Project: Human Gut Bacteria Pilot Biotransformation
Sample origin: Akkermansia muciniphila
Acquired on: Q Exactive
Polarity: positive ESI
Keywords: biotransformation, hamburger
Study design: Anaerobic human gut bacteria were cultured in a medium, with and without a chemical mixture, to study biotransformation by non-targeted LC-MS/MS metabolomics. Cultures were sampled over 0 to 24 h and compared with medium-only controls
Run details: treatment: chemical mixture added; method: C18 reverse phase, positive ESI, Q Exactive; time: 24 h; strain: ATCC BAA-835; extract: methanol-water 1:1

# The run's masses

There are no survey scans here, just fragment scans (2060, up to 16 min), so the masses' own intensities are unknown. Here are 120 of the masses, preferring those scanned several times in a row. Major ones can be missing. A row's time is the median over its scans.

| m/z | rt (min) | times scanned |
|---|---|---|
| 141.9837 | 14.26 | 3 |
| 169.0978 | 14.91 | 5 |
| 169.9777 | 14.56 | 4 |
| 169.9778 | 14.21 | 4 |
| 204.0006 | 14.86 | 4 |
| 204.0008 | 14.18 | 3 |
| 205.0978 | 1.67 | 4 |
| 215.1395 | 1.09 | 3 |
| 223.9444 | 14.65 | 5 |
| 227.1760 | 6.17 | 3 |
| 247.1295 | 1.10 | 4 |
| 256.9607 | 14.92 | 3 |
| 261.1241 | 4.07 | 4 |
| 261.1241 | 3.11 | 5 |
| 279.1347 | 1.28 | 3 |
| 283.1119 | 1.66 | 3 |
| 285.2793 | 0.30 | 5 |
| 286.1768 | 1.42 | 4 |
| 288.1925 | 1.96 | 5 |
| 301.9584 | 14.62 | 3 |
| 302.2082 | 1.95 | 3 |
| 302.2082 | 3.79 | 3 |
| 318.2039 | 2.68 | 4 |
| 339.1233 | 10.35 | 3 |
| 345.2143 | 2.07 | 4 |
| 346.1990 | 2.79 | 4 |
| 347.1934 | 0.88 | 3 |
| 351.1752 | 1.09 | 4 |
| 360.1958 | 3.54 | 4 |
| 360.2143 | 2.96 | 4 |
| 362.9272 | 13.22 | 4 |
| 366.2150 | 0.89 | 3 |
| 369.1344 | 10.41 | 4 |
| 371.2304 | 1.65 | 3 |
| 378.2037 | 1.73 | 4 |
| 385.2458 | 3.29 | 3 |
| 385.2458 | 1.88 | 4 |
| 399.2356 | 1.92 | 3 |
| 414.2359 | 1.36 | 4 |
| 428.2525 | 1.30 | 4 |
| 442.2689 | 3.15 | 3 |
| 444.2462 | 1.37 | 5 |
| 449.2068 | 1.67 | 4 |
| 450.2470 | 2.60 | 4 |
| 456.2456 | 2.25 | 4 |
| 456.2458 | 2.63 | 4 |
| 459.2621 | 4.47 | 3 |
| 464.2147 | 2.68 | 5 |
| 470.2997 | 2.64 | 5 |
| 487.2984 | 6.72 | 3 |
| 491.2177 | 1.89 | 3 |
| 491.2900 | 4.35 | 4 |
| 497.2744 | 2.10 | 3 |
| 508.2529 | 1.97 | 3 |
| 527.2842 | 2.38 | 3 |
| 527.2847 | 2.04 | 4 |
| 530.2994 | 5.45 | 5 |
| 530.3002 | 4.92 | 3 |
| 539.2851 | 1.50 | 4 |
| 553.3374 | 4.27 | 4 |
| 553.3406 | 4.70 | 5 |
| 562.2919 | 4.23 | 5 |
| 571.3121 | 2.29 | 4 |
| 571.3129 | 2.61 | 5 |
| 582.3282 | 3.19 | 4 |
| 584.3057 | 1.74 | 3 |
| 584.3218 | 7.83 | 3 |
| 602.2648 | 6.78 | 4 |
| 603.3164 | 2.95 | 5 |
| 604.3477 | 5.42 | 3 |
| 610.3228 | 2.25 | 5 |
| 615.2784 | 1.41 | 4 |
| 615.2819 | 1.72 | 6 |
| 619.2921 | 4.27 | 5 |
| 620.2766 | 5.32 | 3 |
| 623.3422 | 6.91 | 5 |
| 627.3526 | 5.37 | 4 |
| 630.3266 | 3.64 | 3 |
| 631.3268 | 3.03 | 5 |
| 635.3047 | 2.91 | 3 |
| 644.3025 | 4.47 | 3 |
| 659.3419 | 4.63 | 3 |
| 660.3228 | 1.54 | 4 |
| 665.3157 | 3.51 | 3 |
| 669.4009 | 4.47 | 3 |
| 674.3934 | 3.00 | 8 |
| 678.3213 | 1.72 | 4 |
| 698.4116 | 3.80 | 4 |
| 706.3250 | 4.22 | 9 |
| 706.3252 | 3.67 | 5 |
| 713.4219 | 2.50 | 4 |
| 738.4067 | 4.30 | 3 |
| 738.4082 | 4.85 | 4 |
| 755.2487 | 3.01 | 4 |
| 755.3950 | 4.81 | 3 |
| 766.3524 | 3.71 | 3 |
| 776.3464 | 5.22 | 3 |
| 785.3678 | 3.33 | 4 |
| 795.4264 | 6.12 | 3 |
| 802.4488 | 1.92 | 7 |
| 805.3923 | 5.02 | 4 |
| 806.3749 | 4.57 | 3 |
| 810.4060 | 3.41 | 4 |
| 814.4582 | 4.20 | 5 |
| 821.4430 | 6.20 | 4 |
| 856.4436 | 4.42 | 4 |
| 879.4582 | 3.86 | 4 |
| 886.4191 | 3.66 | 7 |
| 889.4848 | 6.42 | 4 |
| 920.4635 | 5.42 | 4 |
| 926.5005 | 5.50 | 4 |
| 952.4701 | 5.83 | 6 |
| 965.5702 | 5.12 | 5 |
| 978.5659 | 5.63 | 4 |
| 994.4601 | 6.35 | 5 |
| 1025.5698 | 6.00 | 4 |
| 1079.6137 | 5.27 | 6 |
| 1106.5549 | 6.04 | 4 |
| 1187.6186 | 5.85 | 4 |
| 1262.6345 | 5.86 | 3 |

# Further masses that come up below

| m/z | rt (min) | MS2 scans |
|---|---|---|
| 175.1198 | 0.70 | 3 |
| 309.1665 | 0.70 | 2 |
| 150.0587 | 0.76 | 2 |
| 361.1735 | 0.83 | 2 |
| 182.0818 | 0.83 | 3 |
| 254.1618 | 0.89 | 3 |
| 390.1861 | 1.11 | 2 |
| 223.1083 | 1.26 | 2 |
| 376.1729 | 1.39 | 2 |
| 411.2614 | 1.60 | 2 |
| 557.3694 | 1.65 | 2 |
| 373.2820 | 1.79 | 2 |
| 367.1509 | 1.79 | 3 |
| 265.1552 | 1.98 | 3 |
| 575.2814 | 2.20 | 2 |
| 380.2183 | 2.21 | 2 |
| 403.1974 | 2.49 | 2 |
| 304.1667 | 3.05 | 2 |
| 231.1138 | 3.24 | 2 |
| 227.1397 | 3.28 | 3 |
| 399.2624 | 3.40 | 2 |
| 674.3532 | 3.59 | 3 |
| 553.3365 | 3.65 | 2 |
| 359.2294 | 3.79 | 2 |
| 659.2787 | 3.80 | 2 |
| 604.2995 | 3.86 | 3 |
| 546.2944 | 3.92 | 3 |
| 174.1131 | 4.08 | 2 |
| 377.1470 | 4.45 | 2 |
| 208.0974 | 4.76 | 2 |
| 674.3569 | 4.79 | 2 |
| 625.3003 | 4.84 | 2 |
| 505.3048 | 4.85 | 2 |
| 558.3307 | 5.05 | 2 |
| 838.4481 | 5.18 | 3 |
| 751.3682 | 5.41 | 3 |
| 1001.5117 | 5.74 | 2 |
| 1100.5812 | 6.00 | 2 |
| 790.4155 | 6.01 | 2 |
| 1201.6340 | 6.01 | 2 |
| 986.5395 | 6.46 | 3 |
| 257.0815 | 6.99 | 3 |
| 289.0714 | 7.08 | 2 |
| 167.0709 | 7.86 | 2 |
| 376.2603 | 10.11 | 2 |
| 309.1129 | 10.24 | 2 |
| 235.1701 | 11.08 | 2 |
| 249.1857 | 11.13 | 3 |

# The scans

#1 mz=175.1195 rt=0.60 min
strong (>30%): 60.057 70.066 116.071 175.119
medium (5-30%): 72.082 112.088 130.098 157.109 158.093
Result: [M+H]+, C6H14N4O2, N=C(N)NCCCC(N)C(=O)O, Arginine [level 2]. Belongs to Organic acids and derivatives / Carboxylic acids and derivatives.
Peak assignments: m/z 175.119 C6H15N4O2+ precursor; m/z 158.093 C6H12N3O2+ (NH3 lost); m/z 157.109 C6H13N4O+ (H2O lost); m/z 130.098 C5H12N3O+ (CH3NO lost); m/z 116.071 C5H10NO2+ (CH5N3 lost); m/z 112.088 C5H10N3+ (CH5NO2 lost); m/z 72.082 C4H10N+; m/z 70.066 C4H8N+

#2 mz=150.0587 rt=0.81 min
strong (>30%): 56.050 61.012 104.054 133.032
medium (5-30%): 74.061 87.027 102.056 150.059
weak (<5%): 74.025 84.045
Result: Level 2: Methionine | C5H11NO2S | [M+H]+ | CSCCC(N)C(=O)O. Class: Organic acids and derivatives / Carboxylic acids and derivatives.
Peak assignments: m/z 150.059 C5H12NO2S+ precursor; m/z 133.032 C5H9O2S+ (NH3 lost); m/z 104.054 C4H10NS+ (CH2O2 lost); m/z 102.056 C4H8NO2+ (CH4S lost); m/z 87.027 C4H7S+ (CH5NO2 lost); m/z 84.045 C4H6NO+; m/z 74.061 C3H8NO+ (C2H4OS lost); m/z 74.025 C2H4NO2+ (C3H8S lost); m/z 61.012 C2H5S+ (C3H7NO2 lost); m/z 56.050 C3H6N+ (C2H6O2S lost)

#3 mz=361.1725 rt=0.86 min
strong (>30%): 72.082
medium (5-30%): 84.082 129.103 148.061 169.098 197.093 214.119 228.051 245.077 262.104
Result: Tentatively Val-Asn-Glu, CC(C)C(N)C(=O)NC(CC(N)=O)C(=O)NC(CCC(=O)O)C(=O)O or a related isomer (C14H24N4O7, [M+H]+). Confidence 0.61.
Peak assignments: m/z 262.104 C9H16N3O6+ (C5H9NO lost); m/z 245.077 C9H13N2O6+; m/z 228.051 C9H10NO6+; m/z 214.119 C9H16N3O3+; m/z 197.093 C9H13N2O3+; m/z 169.098 C8H13N2O2+; m/z 148.061 C5H10NO4+; m/z 129.103 C6H13N2O+; m/z 84.082 C5H10N+; m/z 72.082 C4H10N+

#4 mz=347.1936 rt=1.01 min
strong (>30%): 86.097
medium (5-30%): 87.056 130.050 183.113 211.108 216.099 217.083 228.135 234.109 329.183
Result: Tentatively Ile-Asn-Thr, CCC(C)C(N)C(=O)NC(CC(N)=O)C(=O)NC(C(=O)O)C(C)O or a related isomer (C14H26N4O6, [M+H]+). Confidence 0.52. Class: Polypeptides.
Peak assignments: m/z 329.183 C14H25N4O5+ (H2O lost); m/z 234.109 C8H16N3O5+; m/z 228.135 C10H18N3O3+; m/z 217.083 C8H13N2O5+; m/z 216.099 C8H14N3O4+; m/z 211.108 C10H15N2O3+; m/z 183.113 C9H15N2O2+; m/z 130.050 C5H8NO3+; m/z 87.056 C3H7N2O+; m/z 86.097 C5H12N+
Structure candidates for C14H26N4O6 [M+H]+, most likely first: Ile-Asn-Thr, CCC(C)C(N)C(=O)NC(CC(N)=O)C(=O)NC(C(=O)O)C(C)O, p=42%; Leu-Asn-Thr, CC(C)CC(N)C(=O)NC(CC(N)=O)C(=O)NC(C(=O)O)C(C)O, p=7%; not listed, p=51%

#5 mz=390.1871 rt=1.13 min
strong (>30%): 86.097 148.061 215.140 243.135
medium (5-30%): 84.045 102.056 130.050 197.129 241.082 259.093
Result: Tentatively Leu-Glu-Glu, CC(C)CC(N)C(=O)NC(CCC(=O)O)C(=O)NC(CCC(=O)O)C(=O)O or a related isomer (C16H27N3O8, [M+H]+). Confidence 0.52. Class: Polypeptides.
Peak assignments: m/z 259.093 C10H15N2O6+; m/z 243.135 C11H19N2O4+; m/z 241.082 C10H13N2O5+; m/z 215.140 C10H19N2O3+; m/z 197.129 C10H17N2O2+; m/z 148.061 C5H10NO4+; m/z 130.050 C5H8NO3+; m/z 102.056 C4H8NO2+; m/z 86.097 C5H12N+; m/z 84.045 C4H6NO+
Structure candidates for C16H27N3O8 [M+H]+, most likely first: Leu-Glu-Glu, CC(C)CC(N)C(=O)NC(CCC(=O)O)C(=O)NC(CCC(=O)O)C(=O)O, p=40%; Ile-Glu-Glu, CCC(C)C(N)C(=O)NC(CCC(=O)O)C(=O)NC(CCC(=O)O)C(=O)O, p=6%; not listed, p=54%

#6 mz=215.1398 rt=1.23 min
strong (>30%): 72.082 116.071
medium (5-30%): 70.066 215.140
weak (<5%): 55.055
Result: Level 2: Valylproline | C10H18N2O3 | [M+H]+ | CC(C)C(N)C(=O)N1CCCC1C(=O)O. (Carboxylic acids and derivatives).
Peak assignments: m/z 215.140 C10H19N2O3+ precursor; m/z 116.071 C5H10NO2+ (C5H9NO lost); m/z 72.082 C4H10N+ valine immonium; m/z 70.066 C4H8N+ pyrrolinium (proline/pyrrolidine immonium); m/z 55.055 C4H7+

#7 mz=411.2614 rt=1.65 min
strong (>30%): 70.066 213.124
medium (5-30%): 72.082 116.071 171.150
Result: Likely CC(C)C(N)C(=O)NC(C(=O)N1CCCC1C(=O)N1CCCC1C(=O)O)C(C)C or a close isomer (C20H34N4O5, [M+H]+). Confidence 0.76. Class: Polypeptides.
Peak assignments: m/z 213.124 C10H17N2O3+; m/z 171.150 C9H19N2O+; m/z 116.071 C5H10NO2+; m/z 72.082 C4H10N+; m/z 70.066 C4H8N+

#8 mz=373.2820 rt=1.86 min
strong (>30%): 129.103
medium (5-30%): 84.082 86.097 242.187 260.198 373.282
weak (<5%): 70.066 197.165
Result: Tentatively Lys-Ile-Leu, CCC(C)C(NC(=O)C(N)CCCCN)C(=O)NC(CC(C)C)C(=O)O or a related isomer (C18H36N4O4, [M+H]+). Confidence 0.52. Class: Polypeptides.
Peak assignments: m/z 373.282 C18H37N4O4+ precursor; m/z 260.198 C12H26N3O3+; m/z 242.187 C12H24N3O2+; m/z 129.103 C6H13N2O+; m/z 86.097 C5H12N+; m/z 84.082 C5H10N+; m/z 70.066 C4H8N+

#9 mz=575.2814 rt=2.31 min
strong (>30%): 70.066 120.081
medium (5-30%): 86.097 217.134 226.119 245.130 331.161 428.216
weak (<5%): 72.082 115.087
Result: Likely NC(=O)CCC(NC(=O)C1CCCN1C(=O)C1CCCN1C(=O)C(N)Cc1ccccc1)C(=O)NC(CO)C(=O)O or a close isomer (C27H38N6O8, [M+H]+). Confidence 0.73. Class: Polypeptides.
Peak assignments: m/z 428.216 C18H30N5O7+; m/z 245.130 C14H17N2O2+; m/z 226.119 C10H16N3O3+; m/z 217.134 C13H17N2O+; m/z 120.081 C8H10N+; m/z 115.087 C5H11N2O+; m/z 86.097 C5H12N+; m/z 72.082 C4H10N+; m/z 70.066 C4H8N+

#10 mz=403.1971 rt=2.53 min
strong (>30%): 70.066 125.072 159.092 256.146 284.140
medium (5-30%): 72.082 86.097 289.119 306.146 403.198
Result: Likely CC(O)C(NC(=O)C(Cc1c[nH]c2ccccc12)NC(=O)C1CCCN1)C(=O)O or a close isomer (C20H26N4O5, [M+H]+). Confidence 0.76. Class: Carboxylic acids and derivatives.
Peak assignments: m/z 403.198 C20H27N4O5+ precursor; m/z 306.146 C15H20N3O4+ (C5H7NO lost); m/z 289.119 C15H17N2O4+; m/z 284.140 C16H18N3O2+; m/z 256.146 C15H18N3O+; m/z 159.092 C10H11N2+; m/z 125.072 C6H9N2O+; m/z 86.097 C5H12N+; m/z 72.082 C4H10N+; m/z 70.066 C4H8N+

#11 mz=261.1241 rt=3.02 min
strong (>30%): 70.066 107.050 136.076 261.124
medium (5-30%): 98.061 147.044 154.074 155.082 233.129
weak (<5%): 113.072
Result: [M+H]+, C14H16N2O3, O=C1C(Cc2ccc(O)cc2)N=C(O)C2CCCN12, cyclo(tyrosyl-prolyl) [level 2]. Class: Organic acids and derivatives / Carboxylic acids and derivatives.
Peak assignments: m/z 261.124 C14H17N2O3+ precursor; m/z 233.129 C13H17N2O2+ (CO lost); m/z 155.082 C7H11N2O2+; m/z 147.044 C9H7O2+; m/z 136.076 C8H10NO+ tyrosine immonium; m/z 113.072 C5H9N2O+; m/z 107.050 C7H7O+ hydroxybenzyl; m/z 98.061 C5H8NO+; m/z 70.066 C4H8N+ pyrrolinium (proline/pyrrolidine immonium)

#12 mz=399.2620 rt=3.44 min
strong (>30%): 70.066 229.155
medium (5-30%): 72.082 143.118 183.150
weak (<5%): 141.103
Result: Tentatively CCC(C)C(NC(=O)C1CCCN1C(=O)C(NC(=O)C(C)N)C(C)C)C(=O)O or a related isomer (C19H34N4O5, [M+H]+). Confidence 0.52.
Peak assignments: m/z 229.155 C11H21N2O3+; m/z 183.150 C10H19N2O+; m/z 143.118 C7H15N2O+; m/z 72.082 C4H10N+; m/z 70.066 C4H8N+
Structure candidates for C19H34N4O5 [M+H]+, most likely first: CCC(C)C(NC(=O)C1CCCN1C(=O)C(NC(=O)C(C)N)C(C)C)C(=O)O, p=36%; CC(C)CC(NC(=O)C1CCCN1C(=O)C(NC(=O)C(C)N)C(C)C)C(=O)O (in silico), p=3%; not listed, p=61%

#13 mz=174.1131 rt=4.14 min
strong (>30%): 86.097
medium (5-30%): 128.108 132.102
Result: Tentatively N-acetyl-l-leucine, CC(=O)NC(CC(C)C)C(=O)O or a related isomer (C8H15NO3, [M+H]+). Confidence 0.63. Class: Carboxylic acids and derivatives.
Peak assignments: m/z 132.102 C6H14NO2+ (C2H2O lost); m/z 128.108 C7H14NO+ (CH2O2 lost); m/z 86.097 C5H12N+ (C3H4O3 lost)

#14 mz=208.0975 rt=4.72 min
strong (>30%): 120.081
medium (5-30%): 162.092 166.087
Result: Putatively N-acetylphenylalanine (C11H13NO3, [M+H]+): CC(=O)NC(Cc1ccccc1)C(=O)O. (Organic acids and derivatives / Carboxylic acids and derivatives).
Peak assignments: m/z 166.087 C9H12NO2+ (C2H2O lost); m/z 162.092 C10H12NO+ (CH2O2 lost); m/z 120.081 C8H10N+ phenylalanine immonium

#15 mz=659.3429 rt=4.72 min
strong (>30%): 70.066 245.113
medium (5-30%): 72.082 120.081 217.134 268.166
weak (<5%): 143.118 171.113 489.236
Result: Likely CC(NC(=O)C(N)C(C)C)C(=O)N1CCCC1C(=O)NC(Cc1ccccc1)C(=O)N1CCCC1C(=O)NC(CCC(=O)O)C(=O)O or a close isomer (C32H46N6O9, [M+H]+). Confidence 0.74. Class: Carboxylic acids and derivatives.
Peak assignments: m/z 268.166 C13H22N3O3+; m/z 245.113 C8H15N5O4+•; m/z 217.134 C13H17N2O+; m/z 171.113 C8H15N2O2+; m/z 120.081 C8H10N+; m/z 72.082 C4H10N+; m/z 70.066 C4H8N+

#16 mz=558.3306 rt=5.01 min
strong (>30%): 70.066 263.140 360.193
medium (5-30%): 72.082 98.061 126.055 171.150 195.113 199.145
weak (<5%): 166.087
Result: Likely CC(C)C(N)C(=O)NC(C(=O)N1CCCC1C(=O)N1CCCC1C(=O)NC(Cc1ccccc1)C(=O)O)C(C)C or a close isomer (C29H43N5O6, [M+H]+). Confidence 0.77. Class: Polypeptides.
Peak assignments: m/z 360.193 C19H26N3O4+; m/z 263.140 C14H19N2O3+; m/z 199.145 C10H19N2O2+; m/z 195.113 C10H15N2O2+; m/z 171.150 C9H19N2O+; m/z 126.055 C6H8NO2+; m/z 98.061 C5H8NO+; m/z 72.082 C4H10N+; m/z 70.066 C4H8N+

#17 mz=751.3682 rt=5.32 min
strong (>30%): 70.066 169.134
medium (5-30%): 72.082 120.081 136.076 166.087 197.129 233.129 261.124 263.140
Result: Tentatively CC(C)C(NC(=O)C1CCCN1C(=O)C(N)Cc1ccc(O)cc1)C(=O)NC(CCC(=O)O)C(=O)N1CCCC1C(=O)NC(Cc1ccccc1)C(=O)O or a related isomer (C38H50N6O10, [M+H]+). Confidence 0.63. Class: Carboxylic acids and derivatives.
Peak assignments: m/z 263.140 C14H19N2O3+; m/z 261.124 C14H17N2O3+; m/z 233.129 C13H17N2O2+; m/z 197.129 C10H17N2O2+; m/z 169.134 C9H17N2O+; m/z 166.087 C9H12NO2+; m/z 136.076 C8H10NO+; m/z 120.081 C8H10N+; m/z 72.082 C4H10N+; m/z 70.066 C4H8N+

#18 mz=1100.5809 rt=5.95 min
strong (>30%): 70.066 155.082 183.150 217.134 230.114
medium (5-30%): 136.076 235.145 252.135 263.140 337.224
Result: Tentatively CCC(C)C(NC(=O)C1CCCN1C(=O)CNC(=O)C1CCCN1C(=O)C(Cc1ccccc1)NC(=O)C1CCCN1C(=O)C(Cc1ccc(O)cc1)NC(=O)C(N)C(C)C)C(=O)N1CCCC1C(=O)NC(CC(N)=O)C(=O)O or a related isomer (C55H77N11O13, [M+H]+). Confidence 0.56. Class: Carboxylic acids and derivatives.
Peak assignments: m/z 263.140 C14H19N2O3+; m/z 252.135 C12H18N3O3+; m/z 235.145 C13H19N2O2+; m/z 230.114 C9H16N3O4+; m/z 217.134 C13H17N2O+; m/z 183.150 C10H19N2O+; m/z 155.082 C7H11N2O2+; m/z 136.076 C8H10NO+; m/z 70.066 C4H8N+

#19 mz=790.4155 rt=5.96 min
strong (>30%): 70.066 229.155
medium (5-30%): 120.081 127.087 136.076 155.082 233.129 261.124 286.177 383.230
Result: Tentatively CCC(C)C(NC(=O)C1CCCN1C(=O)CNC(=O)C1CCCN1C(=O)C(Cc1ccccc1)NC(=O)C1CCCN1C(=O)C(N)Cc1ccc(O)cc1)C(=O)O or a related isomer (C41H55N7O9, [M+H]+). Confidence 0.70.
Peak assignments: m/z 286.177 C13H24N3O4+; m/z 261.124 C14H17N2O3+; m/z 233.129 C13H17N2O2+; m/z 229.155 C11H21N2O3+; m/z 155.082 C7H11N2O2+; m/z 136.076 C8H10NO+; m/z 127.087 C6H11N2O+; m/z 120.081 C8H10N+; m/z 70.066 C4H8N+

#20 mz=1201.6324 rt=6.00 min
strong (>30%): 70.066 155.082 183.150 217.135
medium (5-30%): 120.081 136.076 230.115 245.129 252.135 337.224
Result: Tentatively CCC(C)C(NC(=O)C1CCCN1C(=O)CNC(=O)C1CCCN1C(=O)C(Cc1ccccc1)NC(=O)C1CCCN1C(=O)C(N)Cc1ccc(O)cc1)C(=O)N1CCCC1C(=O)NC(CC(N)=O)C(=O)NC(CO)C(=O)NC(CC(C)C)C(=O)O or a related isomer (C59H84N12O15, [M+H]+). Confidence 0.52.
Peak assignments: m/z 252.135 C12H18N3O3+; m/z 245.129 C14H17N2O2+; m/z 230.115 C9H16N3O4+; m/z 217.135 C13H17N2O+; m/z 183.150 C10H19N2O+; m/z 155.082 C7H11N2O2+; m/z 136.076 C8H10NO+; m/z 120.081 C8H10N+; m/z 70.066 C4H8N+

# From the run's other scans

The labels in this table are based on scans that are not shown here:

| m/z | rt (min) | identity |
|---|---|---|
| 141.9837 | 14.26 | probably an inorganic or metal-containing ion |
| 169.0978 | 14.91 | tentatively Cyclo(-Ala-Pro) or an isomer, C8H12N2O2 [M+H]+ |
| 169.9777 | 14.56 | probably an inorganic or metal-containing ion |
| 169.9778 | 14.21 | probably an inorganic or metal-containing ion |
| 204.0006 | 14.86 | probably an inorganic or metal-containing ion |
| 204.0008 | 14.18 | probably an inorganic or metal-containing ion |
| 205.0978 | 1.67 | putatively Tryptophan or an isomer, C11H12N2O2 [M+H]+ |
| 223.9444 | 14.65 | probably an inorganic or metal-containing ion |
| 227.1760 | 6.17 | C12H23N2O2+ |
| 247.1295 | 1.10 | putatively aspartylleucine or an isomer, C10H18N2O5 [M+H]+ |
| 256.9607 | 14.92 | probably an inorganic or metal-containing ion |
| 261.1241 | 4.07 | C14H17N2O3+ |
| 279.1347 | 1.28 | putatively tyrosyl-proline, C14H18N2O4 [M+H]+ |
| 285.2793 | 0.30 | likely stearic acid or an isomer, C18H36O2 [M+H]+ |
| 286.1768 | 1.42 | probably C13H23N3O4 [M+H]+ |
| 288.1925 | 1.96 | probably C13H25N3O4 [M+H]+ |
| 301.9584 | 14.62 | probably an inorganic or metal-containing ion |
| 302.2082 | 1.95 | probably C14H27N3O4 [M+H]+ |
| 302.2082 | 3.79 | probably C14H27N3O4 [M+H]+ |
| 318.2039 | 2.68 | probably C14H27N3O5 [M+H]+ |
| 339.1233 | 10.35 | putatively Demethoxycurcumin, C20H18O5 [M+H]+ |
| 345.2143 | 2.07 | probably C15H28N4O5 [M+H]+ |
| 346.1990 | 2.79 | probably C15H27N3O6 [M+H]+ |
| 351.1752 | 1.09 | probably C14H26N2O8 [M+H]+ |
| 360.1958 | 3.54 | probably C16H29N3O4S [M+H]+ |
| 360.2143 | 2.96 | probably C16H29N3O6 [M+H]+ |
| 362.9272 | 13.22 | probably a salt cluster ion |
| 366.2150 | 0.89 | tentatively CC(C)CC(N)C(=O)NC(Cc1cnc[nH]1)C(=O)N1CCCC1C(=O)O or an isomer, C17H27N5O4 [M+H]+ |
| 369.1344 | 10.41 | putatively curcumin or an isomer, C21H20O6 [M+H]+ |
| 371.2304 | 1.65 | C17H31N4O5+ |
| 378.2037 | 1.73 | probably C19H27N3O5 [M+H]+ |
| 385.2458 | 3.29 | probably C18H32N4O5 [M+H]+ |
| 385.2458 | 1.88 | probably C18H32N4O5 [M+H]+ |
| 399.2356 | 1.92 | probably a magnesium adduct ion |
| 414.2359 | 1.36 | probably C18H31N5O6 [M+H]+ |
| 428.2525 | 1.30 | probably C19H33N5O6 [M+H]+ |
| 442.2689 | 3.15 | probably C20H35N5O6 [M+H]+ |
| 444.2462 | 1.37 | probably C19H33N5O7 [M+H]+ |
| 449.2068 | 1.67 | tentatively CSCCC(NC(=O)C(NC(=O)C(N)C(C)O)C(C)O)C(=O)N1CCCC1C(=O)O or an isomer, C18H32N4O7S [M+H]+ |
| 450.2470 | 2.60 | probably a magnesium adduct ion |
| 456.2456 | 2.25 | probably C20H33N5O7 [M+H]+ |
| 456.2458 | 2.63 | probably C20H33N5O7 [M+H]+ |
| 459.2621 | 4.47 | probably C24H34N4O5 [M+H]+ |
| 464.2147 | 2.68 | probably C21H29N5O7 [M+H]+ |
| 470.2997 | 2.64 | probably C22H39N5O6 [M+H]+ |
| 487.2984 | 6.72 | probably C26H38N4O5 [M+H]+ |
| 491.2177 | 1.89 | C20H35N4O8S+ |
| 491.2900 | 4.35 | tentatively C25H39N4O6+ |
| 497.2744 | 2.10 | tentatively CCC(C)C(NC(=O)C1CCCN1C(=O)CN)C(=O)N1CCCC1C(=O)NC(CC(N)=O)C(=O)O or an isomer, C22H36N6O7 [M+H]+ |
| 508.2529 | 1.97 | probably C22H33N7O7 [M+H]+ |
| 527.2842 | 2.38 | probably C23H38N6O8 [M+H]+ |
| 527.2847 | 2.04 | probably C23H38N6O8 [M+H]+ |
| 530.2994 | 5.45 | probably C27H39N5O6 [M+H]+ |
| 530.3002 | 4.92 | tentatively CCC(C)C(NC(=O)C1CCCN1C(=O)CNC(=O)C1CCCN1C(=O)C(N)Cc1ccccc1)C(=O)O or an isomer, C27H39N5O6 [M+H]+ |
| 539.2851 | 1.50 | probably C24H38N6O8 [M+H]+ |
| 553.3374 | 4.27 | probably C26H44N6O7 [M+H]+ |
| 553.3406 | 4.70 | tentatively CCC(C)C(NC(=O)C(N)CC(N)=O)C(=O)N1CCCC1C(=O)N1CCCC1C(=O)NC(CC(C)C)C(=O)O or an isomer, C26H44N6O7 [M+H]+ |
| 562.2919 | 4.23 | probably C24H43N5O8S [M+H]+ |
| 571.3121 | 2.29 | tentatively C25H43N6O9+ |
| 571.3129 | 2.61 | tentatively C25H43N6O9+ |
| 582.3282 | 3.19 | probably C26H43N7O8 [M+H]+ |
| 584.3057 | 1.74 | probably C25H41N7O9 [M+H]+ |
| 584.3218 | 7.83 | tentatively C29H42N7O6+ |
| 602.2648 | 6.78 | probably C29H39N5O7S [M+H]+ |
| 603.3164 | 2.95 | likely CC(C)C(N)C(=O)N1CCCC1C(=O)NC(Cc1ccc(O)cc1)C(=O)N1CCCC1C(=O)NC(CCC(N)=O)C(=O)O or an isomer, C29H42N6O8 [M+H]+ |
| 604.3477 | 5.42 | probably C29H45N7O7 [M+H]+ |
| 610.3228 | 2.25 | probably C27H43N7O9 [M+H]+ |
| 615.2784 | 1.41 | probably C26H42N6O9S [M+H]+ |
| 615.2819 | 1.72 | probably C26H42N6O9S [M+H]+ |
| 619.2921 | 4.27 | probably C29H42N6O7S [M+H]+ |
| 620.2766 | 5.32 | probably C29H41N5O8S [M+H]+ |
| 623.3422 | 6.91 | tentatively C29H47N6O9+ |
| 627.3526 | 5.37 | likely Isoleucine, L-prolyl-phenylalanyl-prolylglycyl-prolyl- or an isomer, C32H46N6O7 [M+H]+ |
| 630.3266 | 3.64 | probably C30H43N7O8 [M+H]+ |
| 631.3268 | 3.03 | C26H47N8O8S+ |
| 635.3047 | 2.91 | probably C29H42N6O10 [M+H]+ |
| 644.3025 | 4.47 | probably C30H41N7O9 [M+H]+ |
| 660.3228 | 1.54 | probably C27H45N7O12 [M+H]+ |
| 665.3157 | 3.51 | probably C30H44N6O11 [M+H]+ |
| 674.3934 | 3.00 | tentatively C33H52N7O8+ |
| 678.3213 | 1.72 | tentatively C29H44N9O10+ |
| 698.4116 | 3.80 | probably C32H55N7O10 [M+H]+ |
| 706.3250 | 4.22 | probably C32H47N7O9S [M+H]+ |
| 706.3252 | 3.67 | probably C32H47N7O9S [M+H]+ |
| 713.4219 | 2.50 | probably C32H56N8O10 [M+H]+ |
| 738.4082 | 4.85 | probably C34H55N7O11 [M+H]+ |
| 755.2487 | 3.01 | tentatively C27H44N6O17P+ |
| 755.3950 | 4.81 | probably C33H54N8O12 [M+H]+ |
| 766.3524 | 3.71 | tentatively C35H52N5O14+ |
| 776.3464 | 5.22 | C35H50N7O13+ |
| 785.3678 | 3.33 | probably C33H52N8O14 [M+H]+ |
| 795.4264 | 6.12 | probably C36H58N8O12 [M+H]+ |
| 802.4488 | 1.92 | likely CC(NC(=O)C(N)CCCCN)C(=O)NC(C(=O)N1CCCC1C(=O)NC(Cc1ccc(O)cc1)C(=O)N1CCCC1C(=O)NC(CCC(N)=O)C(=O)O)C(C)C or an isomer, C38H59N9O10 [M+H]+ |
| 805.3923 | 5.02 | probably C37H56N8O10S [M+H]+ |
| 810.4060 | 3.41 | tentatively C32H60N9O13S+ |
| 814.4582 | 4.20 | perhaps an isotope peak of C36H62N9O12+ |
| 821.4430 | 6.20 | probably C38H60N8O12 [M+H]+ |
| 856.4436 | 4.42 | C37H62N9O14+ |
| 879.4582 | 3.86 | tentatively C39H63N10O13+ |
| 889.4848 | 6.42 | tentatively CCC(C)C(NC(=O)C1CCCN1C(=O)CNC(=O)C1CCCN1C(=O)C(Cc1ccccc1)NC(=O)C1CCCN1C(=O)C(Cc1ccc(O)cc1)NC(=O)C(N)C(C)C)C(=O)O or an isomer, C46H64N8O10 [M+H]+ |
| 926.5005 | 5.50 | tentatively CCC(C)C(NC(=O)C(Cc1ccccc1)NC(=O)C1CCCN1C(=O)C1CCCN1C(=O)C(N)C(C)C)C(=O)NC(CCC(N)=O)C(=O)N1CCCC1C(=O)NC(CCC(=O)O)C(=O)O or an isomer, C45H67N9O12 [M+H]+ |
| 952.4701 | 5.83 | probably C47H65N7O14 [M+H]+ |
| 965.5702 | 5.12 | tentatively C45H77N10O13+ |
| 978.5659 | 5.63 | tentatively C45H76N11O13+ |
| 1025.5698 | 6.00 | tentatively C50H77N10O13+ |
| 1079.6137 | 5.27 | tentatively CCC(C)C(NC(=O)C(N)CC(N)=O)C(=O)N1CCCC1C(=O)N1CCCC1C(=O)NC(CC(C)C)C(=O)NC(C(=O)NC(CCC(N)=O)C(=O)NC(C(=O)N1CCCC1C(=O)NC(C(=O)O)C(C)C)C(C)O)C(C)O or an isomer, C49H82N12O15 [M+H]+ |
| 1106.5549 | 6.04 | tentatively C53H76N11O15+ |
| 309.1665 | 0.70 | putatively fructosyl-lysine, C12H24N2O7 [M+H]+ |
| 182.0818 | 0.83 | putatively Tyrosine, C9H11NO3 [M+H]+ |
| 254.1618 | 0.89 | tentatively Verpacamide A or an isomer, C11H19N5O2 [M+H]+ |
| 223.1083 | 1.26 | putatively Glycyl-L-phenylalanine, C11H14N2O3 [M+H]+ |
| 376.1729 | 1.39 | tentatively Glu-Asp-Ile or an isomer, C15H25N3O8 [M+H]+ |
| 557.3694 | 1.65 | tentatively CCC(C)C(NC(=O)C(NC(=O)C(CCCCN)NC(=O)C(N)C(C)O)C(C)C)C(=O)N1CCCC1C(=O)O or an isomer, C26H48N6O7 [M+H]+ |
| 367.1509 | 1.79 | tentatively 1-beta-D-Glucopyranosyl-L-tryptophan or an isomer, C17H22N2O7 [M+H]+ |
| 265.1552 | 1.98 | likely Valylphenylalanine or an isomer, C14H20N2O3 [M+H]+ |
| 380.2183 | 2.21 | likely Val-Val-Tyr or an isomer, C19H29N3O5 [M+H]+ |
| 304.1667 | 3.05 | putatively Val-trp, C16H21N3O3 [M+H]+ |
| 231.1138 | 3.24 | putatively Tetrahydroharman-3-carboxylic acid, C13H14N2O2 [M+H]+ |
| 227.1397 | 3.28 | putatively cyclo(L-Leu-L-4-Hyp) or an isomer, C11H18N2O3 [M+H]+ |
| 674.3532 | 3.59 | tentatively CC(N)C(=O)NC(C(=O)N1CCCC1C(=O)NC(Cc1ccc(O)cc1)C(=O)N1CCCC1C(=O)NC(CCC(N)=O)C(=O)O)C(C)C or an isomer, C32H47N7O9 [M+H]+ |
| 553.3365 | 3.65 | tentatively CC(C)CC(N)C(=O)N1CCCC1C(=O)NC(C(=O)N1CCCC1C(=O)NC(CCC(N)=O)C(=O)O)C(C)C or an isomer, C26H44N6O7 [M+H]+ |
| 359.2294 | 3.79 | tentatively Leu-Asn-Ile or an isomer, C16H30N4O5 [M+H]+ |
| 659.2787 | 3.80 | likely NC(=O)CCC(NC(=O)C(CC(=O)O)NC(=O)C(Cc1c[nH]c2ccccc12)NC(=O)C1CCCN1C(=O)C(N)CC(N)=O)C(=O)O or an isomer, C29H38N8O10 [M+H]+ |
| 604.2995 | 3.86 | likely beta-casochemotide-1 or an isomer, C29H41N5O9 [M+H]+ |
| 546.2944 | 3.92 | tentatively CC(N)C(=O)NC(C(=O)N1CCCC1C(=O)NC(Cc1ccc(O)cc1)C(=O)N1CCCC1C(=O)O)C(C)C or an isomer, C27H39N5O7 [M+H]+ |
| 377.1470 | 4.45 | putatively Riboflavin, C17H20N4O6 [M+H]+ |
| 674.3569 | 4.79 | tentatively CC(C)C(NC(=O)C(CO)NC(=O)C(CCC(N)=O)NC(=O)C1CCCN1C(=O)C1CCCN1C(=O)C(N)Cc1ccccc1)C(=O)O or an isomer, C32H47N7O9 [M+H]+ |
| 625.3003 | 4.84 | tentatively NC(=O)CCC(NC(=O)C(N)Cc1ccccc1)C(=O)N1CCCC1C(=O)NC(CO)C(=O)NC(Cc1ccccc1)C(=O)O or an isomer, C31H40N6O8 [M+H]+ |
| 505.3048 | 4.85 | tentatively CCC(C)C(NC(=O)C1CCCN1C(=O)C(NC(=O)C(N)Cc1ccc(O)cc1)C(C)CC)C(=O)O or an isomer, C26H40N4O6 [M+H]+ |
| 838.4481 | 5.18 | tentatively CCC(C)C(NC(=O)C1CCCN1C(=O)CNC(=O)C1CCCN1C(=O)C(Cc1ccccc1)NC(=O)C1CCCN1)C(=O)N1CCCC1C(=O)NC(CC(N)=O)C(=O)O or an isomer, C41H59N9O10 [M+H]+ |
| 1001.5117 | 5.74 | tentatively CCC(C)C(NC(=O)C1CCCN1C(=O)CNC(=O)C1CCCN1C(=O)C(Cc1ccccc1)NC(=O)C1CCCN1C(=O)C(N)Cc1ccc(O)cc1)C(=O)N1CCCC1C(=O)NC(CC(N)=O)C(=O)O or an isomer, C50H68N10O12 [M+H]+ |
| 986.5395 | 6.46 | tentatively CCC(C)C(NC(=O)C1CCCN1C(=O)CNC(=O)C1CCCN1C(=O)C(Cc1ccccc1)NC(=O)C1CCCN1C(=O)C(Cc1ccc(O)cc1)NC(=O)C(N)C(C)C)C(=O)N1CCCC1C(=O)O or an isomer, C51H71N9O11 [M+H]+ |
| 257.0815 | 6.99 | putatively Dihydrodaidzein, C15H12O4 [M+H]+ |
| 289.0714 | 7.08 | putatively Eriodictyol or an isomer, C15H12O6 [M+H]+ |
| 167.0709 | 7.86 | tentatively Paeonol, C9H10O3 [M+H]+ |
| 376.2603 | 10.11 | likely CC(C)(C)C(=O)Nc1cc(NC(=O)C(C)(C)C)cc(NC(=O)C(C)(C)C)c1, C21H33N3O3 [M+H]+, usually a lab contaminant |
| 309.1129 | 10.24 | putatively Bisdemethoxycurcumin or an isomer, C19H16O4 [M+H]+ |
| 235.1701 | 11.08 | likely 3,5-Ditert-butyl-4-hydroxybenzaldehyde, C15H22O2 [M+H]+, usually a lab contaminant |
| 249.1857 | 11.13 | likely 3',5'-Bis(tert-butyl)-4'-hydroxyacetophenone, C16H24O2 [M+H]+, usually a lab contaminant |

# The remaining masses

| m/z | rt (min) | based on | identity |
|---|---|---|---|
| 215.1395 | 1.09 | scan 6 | putatively Valylproline, C10H18N2O3 [M+H]+ |
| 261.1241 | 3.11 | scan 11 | putatively cyclo(tyrosyl-prolyl), C14H16N2O3 [M+H]+ |
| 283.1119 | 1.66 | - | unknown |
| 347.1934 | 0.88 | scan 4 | tentatively Ile-Asn-Thr or an isomer, C14H26N4O6 [M+H]+ |
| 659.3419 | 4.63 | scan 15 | likely CC(NC(=O)C(N)C(C)C)C(=O)N1CCCC1C(=O)NC(Cc1ccccc1)C(=O)N1CCCC1C(=O)NC(CCC(=O)O)C(=O)O or an isomer, C32H46N6O9 [M+H]+ |
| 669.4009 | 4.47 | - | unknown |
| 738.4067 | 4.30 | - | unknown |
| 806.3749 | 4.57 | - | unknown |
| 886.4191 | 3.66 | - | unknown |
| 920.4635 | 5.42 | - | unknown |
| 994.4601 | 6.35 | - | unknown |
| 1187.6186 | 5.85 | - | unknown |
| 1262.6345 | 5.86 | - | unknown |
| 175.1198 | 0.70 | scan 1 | putatively Arginine, C6H14N4O2 [M+H]+ |
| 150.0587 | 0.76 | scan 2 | putatively Methionine, C5H11NO2S [M+H]+ |
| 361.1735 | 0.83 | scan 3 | tentatively Val-Asn-Glu or an isomer, C14H24N4O7 [M+H]+ |
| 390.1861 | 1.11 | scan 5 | tentatively Leu-Glu-Glu or an isomer, C16H27N3O8 [M+H]+ |
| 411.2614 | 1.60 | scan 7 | likely CC(C)C(N)C(=O)NC(C(=O)N1CCCC1C(=O)N1CCCC1C(=O)O)C(C)C or an isomer, C20H34N4O5 [M+H]+ |
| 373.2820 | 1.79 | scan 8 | tentatively Lys-Ile-Leu or an isomer, C18H36N4O4 [M+H]+ |
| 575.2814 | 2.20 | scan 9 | likely NC(=O)CCC(NC(=O)C1CCCN1C(=O)C1CCCN1C(=O)C(N)Cc1ccccc1)C(=O)NC(CO)C(=O)O or an isomer, C27H38N6O8 [M+H]+ |
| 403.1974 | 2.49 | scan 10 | likely CC(O)C(NC(=O)C(Cc1c[nH]c2ccccc12)NC(=O)C1CCCN1)C(=O)O or an isomer, C20H26N4O5 [M+H]+ |
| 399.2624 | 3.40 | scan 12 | tentatively CCC(C)C(NC(=O)C1CCCN1C(=O)C(NC(=O)C(C)N)C(C)C)C(=O)O or an isomer, C19H34N4O5 [M+H]+ |
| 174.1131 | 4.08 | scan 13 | tentatively N-acetyl-l-leucine or an isomer, C8H15NO3 [M+H]+ |
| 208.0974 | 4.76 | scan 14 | putatively N-acetylphenylalanine, C11H13NO3 [M+H]+ |
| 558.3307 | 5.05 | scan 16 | likely CC(C)C(N)C(=O)NC(C(=O)N1CCCC1C(=O)N1CCCC1C(=O)NC(Cc1ccccc1)C(=O)O)C(C)C or an isomer, C29H43N5O6 [M+H]+ |
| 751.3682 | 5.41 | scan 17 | tentatively CC(C)C(NC(=O)C1CCCN1C(=O)C(N)Cc1ccc(O)cc1)C(=O)NC(CCC(=O)O)C(=O)N1CCCC1C(=O)NC(Cc1ccccc1)C(=O)O or an isomer, C38H50N6O10 [M+H]+ |
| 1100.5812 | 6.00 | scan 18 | tentatively CCC(C)C(NC(=O)C1CCCN1C(=O)CNC(=O)C1CCCN1C(=O)C(Cc1ccccc1)NC(=O)C1CCCN1C(=O)C(Cc1ccc(O)cc1)NC(=O)C(N)C(C)C)C(=O)N1CCCC1C(=O)NC(CC(N)=O)C(=O)O or an isomer, C55H77N11O13 [M+H]+ |
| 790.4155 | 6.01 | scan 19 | tentatively CCC(C)C(NC(=O)C1CCCN1C(=O)CNC(=O)C1CCCN1C(=O)C(Cc1ccccc1)NC(=O)C1CCCN1C(=O)C(N)Cc1ccc(O)cc1)C(=O)O or an isomer, C41H55N7O9 [M+H]+ |
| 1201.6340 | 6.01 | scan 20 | tentatively CCC(C)C(NC(=O)C1CCCN1C(=O)CNC(=O)C1CCCN1C(=O)C(Cc1ccccc1)NC(=O)C1CCCN1C(=O)C(N)Cc1ccc(O)cc1)C(=O)N1CCCC1C(=O)NC(CC(N)=O)C(=O)NC(CO)C(=O)NC(CC(C)C)C(=O)O or an isomer, C59H84N12O15 [M+H]+ |

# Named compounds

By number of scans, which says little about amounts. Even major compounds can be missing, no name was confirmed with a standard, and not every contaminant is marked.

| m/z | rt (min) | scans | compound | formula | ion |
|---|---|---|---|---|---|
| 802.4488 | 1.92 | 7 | likely CC(NC(=O)C(N)CCCCN)C(=O)NC(C(=O)N1CCCC1C(=O)NC(Cc1ccc(O)cc1)C(=O)N1CCCC1C(=O)NC(CCC(N)=O)C(=O)O)C(C)C or an isomer | C38H59N9O10 | [M+H]+ |
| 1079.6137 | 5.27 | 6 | tentatively CCC(C)C(NC(=O)C(N)CC(N)=O)C(=O)N1CCCC1C(=O)N1CCCC1C(=O)NC(CC(C)C)C(=O)NC(C(=O)NC(CCC(N)=O)C(=O)NC(C(=O)N1CCCC1C(=O)NC(C(=O)O)C(C)C)C(C)O)C(C)O or an isomer | C49H82N12O15 | [M+H]+ |
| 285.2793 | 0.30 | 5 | likely stearic acid or an isomer | C18H36O2 | [M+H]+ |
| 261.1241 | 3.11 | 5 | putatively cyclo(tyrosyl-prolyl) | C14H16N2O3 | [M+H]+ |
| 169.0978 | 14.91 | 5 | tentatively Cyclo(-Ala-Pro) or an isomer | C8H12N2O2 | [M+H]+ |
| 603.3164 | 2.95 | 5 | likely CC(C)C(N)C(=O)N1CCCC1C(=O)NC(Cc1ccc(O)cc1)C(=O)N1CCCC1C(=O)NC(CCC(N)=O)C(=O)O or an isomer | C29H42N6O8 | [M+H]+ |
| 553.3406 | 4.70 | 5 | tentatively CCC(C)C(NC(=O)C(N)CC(N)=O)C(=O)N1CCCC1C(=O)N1CCCC1C(=O)NC(CC(C)C)C(=O)O or an isomer | C26H44N6O7 | [M+H]+ |
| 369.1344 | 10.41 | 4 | putatively curcumin or an isomer | C21H20O6 | [M+H]+ |
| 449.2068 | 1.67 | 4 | tentatively CSCCC(NC(=O)C(NC(=O)C(N)C(C)O)C(C)O)C(=O)N1CCCC1C(=O)O or an isomer | C18H32N4O7S | [M+H]+ |
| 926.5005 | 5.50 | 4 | tentatively CCC(C)C(NC(=O)C(Cc1ccccc1)NC(=O)C1CCCN1C(=O)C1CCCN1C(=O)C(N)C(C)C)C(=O)NC(CCC(N)=O)C(=O)N1CCCC1C(=O)NC(CCC(=O)O)C(=O)O or an isomer | C45H67N9O12 | [M+H]+ |
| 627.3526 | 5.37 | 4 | likely Isoleucine, L-prolyl-phenylalanyl-prolylglycyl-prolyl- or an isomer | C32H46N6O7 | [M+H]+ |
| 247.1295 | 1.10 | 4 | putatively aspartylleucine or an isomer | C10H18N2O5 | [M+H]+ |
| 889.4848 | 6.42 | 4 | tentatively CCC(C)C(NC(=O)C1CCCN1C(=O)CNC(=O)C1CCCN1C(=O)C(Cc1ccccc1)NC(=O)C1CCCN1C(=O)C(Cc1ccc(O)cc1)NC(=O)C(N)C(C)C)C(=O)O or an isomer | C46H64N8O10 | [M+H]+ |
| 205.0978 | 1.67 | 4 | putatively Tryptophan or an isomer | C11H12N2O2 | [M+H]+ |
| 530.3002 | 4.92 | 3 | tentatively CCC(C)C(NC(=O)C1CCCN1C(=O)CNC(=O)C1CCCN1C(=O)C(N)Cc1ccccc1)C(=O)O or an isomer | C27H39N5O6 | [M+H]+ |
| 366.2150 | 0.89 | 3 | tentatively CC(C)CC(N)C(=O)NC(Cc1cnc[nH]1)C(=O)N1CCCC1C(=O)O or an isomer | C17H27N5O4 | [M+H]+ |
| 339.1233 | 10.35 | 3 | putatively Demethoxycurcumin | C20H18O5 | [M+H]+ |
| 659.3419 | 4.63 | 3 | likely CC(NC(=O)C(N)C(C)C)C(=O)N1CCCC1C(=O)NC(Cc1ccccc1)C(=O)N1CCCC1C(=O)NC(CCC(=O)O)C(=O)O or an isomer | C32H46N6O9 | [M+H]+ |
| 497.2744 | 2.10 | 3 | tentatively CCC(C)C(NC(=O)C1CCCN1C(=O)CN)C(=O)N1CCCC1C(=O)NC(CC(N)=O)C(=O)O or an isomer | C22H36N6O7 | [M+H]+ |
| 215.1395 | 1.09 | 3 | putatively Valylproline | C10H18N2O3 | [M+H]+ |
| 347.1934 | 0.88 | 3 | tentatively Ile-Asn-Thr or an isomer | C14H26N4O6 | [M+H]+ |
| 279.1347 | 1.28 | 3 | putatively tyrosyl-proline | C14H18N2O4 | [M+H]+ |
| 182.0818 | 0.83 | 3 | putatively Tyrosine | C9H11NO3 | [M+H]+ |
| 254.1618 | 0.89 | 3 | tentatively Verpacamide A or an isomer | C11H19N5O2 | [M+H]+ |
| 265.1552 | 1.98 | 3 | likely Valylphenylalanine or an isomer | C14H20N2O3 | [M+H]+ |
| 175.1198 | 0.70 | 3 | putatively Arginine | C6H14N4O2 | [M+H]+ |
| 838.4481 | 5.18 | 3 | tentatively CCC(C)C(NC(=O)C1CCCN1C(=O)CNC(=O)C1CCCN1C(=O)C(Cc1ccccc1)NC(=O)C1CCCN1)C(=O)N1CCCC1C(=O)NC(CC(N)=O)C(=O)O or an isomer | C41H59N9O10 | [M+H]+ |
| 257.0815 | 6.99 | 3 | putatively Dihydrodaidzein | C15H12O4 | [M+H]+ |
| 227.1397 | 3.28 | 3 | putatively cyclo(L-Leu-L-4-Hyp) or an isomer | C11H18N2O3 | [M+H]+ |
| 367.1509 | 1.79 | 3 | tentatively 1-beta-D-Glucopyranosyl-L-tryptophan or an isomer | C17H22N2O7 | [M+H]+ |
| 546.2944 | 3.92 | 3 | tentatively CC(N)C(=O)NC(C(=O)N1CCCC1C(=O)NC(Cc1ccc(O)cc1)C(=O)N1CCCC1C(=O)O)C(C)C or an isomer | C27H39N5O7 | [M+H]+ |
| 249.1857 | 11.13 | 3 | likely 3',5'-Bis(tert-butyl)-4'-hydroxyacetophenone, usually a lab contaminant | C16H24O2 | [M+H]+ |
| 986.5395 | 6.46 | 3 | tentatively CCC(C)C(NC(=O)C1CCCN1C(=O)CNC(=O)C1CCCN1C(=O)C(Cc1ccccc1)NC(=O)C1CCCN1C(=O)C(Cc1ccc(O)cc1)NC(=O)C(N)C(C)C)C(=O)N1CCCC1C(=O)O or an isomer | C51H71N9O11 | [M+H]+ |
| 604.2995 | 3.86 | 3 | likely beta-casochemotide-1 or an isomer | C29H41N5O9 | [M+H]+ |
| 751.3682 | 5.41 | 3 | tentatively CC(C)C(NC(=O)C1CCCN1C(=O)C(N)Cc1ccc(O)cc1)C(=O)NC(CCC(=O)O)C(=O)N1CCCC1C(=O)NC(Cc1ccccc1)C(=O)O or an isomer | C38H50N6O10 | [M+H]+ |
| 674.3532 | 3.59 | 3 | tentatively CC(N)C(=O)NC(C(=O)N1CCCC1C(=O)NC(Cc1ccc(O)cc1)C(=O)N1CCCC1C(=O)NC(CCC(N)=O)C(=O)O)C(C)C or an isomer | C32H47N7O9 | [M+H]+ |
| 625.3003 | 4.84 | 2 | tentatively NC(=O)CCC(NC(=O)C(N)Cc1ccccc1)C(=O)N1CCCC1C(=O)NC(CO)C(=O)NC(Cc1ccccc1)C(=O)O or an isomer | C31H40N6O8 | [M+H]+ |
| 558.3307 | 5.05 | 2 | likely CC(C)C(N)C(=O)NC(C(=O)N1CCCC1C(=O)N1CCCC1C(=O)NC(Cc1ccccc1)C(=O)O)C(C)C or an isomer | C29H43N5O6 | [M+H]+ |
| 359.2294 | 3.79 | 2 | tentatively Leu-Asn-Ile or an isomer | C16H30N4O5 | [M+H]+ |
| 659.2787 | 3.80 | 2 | likely NC(=O)CCC(NC(=O)C(CC(=O)O)NC(=O)C(Cc1c[nH]c2ccccc12)NC(=O)C1CCCN1C(=O)C(N)CC(N)=O)C(=O)O or an isomer | C29H38N8O10 | [M+H]+ |
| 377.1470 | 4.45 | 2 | putatively Riboflavin | C17H20N4O6 | [M+H]+ |
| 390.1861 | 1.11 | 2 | tentatively Leu-Glu-Glu or an isomer | C16H27N3O8 | [M+H]+ |
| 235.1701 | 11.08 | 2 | likely 3,5-Ditert-butyl-4-hydroxybenzaldehyde, usually a lab contaminant | C15H22O2 | [M+H]+ |
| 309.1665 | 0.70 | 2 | putatively fructosyl-lysine | C12H24N2O7 | [M+H]+ |
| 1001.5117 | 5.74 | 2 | tentatively CCC(C)C(NC(=O)C1CCCN1C(=O)CNC(=O)C1CCCN1C(=O)C(Cc1ccccc1)NC(=O)C1CCCN1C(=O)C(N)Cc1ccc(O)cc1)C(=O)N1CCCC1C(=O)NC(CC(N)=O)C(=O)O or an isomer | C50H68N10O12 | [M+H]+ |
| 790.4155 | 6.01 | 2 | tentatively CCC(C)C(NC(=O)C1CCCN1C(=O)CNC(=O)C1CCCN1C(=O)C(Cc1ccccc1)NC(=O)C1CCCN1C(=O)C(N)Cc1ccc(O)cc1)C(=O)O or an isomer | C41H55N7O9 | [M+H]+ |
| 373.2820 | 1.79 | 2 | tentatively Lys-Ile-Leu or an isomer | C18H36N4O4 | [M+H]+ |
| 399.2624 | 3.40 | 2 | tentatively CCC(C)C(NC(=O)C1CCCN1C(=O)C(NC(=O)C(C)N)C(C)C)C(=O)O or an isomer | C19H34N4O5 | [M+H]+ |
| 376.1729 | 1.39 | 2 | tentatively Glu-Asp-Ile or an isomer | C15H25N3O8 | [M+H]+ |
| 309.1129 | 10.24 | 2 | putatively Bisdemethoxycurcumin or an isomer | C19H16O4 | [M+H]+ |
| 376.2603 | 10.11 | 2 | likely CC(C)(C)C(=O)Nc1cc(NC(=O)C(C)(C)C)cc(NC(=O)C(C)(C)C)c1, usually a lab contaminant | C21H33N3O3 | [M+H]+ |
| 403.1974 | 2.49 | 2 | likely CC(O)C(NC(=O)C(Cc1c[nH]c2ccccc12)NC(=O)C1CCCN1)C(=O)O or an isomer | C20H26N4O5 | [M+H]+ |
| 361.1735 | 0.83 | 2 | tentatively Val-Asn-Glu or an isomer | C14H24N4O7 | [M+H]+ |
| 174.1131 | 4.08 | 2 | tentatively N-acetyl-l-leucine or an isomer | C8H15NO3 | [M+H]+ |
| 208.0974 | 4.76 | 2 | putatively N-acetylphenylalanine | C11H13NO3 | [M+H]+ |
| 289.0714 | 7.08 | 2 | putatively Eriodictyol or an isomer | C15H12O6 | [M+H]+ |
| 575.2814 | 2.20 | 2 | likely NC(=O)CCC(NC(=O)C1CCCN1C(=O)C1CCCN1C(=O)C(N)Cc1ccccc1)C(=O)NC(CO)C(=O)O or an isomer | C27H38N6O8 | [M+H]+ |
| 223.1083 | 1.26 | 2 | putatively Glycyl-L-phenylalanine | C11H14N2O3 | [M+H]+ |
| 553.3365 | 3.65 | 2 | tentatively CC(C)CC(N)C(=O)N1CCCC1C(=O)NC(C(=O)N1CCCC1C(=O)NC(CCC(N)=O)C(=O)O)C(C)C or an isomer | C26H44N6O7 | [M+H]+ |
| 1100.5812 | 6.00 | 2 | tentatively CCC(C)C(NC(=O)C1CCCN1C(=O)CNC(=O)C1CCCN1C(=O)C(Cc1ccccc1)NC(=O)C1CCCN1C(=O)C(Cc1ccc(O)cc1)NC(=O)C(N)C(C)C)C(=O)N1CCCC1C(=O)NC(CC(N)=O)C(=O)O or an isomer | C55H77N11O13 | [M+H]+ |
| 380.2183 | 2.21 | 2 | likely Val-Val-Tyr or an isomer | C19H29N3O5 | [M+H]+ |
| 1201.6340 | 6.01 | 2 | tentatively CCC(C)C(NC(=O)C1CCCN1C(=O)CNC(=O)C1CCCN1C(=O)C(Cc1ccccc1)NC(=O)C1CCCN1C(=O)C(N)Cc1ccc(O)cc1)C(=O)N1CCCC1C(=O)NC(CC(N)=O)C(=O)NC(CO)C(=O)NC(CC(C)C)C(=O)O or an isomer | C59H84N12O15 | [M+H]+ |
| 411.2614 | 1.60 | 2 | likely CC(C)C(N)C(=O)NC(C(=O)N1CCCC1C(=O)N1CCCC1C(=O)O)C(C)C or an isomer | C20H34N4O5 | [M+H]+ |
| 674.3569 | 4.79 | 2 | tentatively CC(C)C(NC(=O)C(CO)NC(=O)C(CCC(N)=O)NC(=O)C1CCCN1C(=O)C1CCCN1C(=O)C(N)Cc1ccccc1)C(=O)O or an isomer | C32H47N7O9 | [M+H]+ |
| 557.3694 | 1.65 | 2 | tentatively CCC(C)C(NC(=O)C(NC(=O)C(CCCCN)NC(=O)C(N)C(C)O)C(C)C)C(=O)N1CCCC1C(=O)O or an isomer | C26H48N6O7 | [M+H]+ |
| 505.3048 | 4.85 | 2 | tentatively CCC(C)C(NC(=O)C1CCCN1C(=O)C(NC(=O)C(N)Cc1ccc(O)cc1)C(C)CC)C(=O)O or an isomer | C26H40N4O6 | [M+H]+ |
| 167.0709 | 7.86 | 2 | tentatively Paeonol | C9H10O3 | [M+H]+ |
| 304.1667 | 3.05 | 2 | putatively Val-trp | C16H21N3O3 | [M+H]+ |
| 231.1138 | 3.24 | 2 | putatively Tetrahydroharman-3-carboxylic acid | C13H14N2O2 | [M+H]+ |
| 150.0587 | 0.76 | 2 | putatively Methionine | C5H11NO2S | [M+H]+ |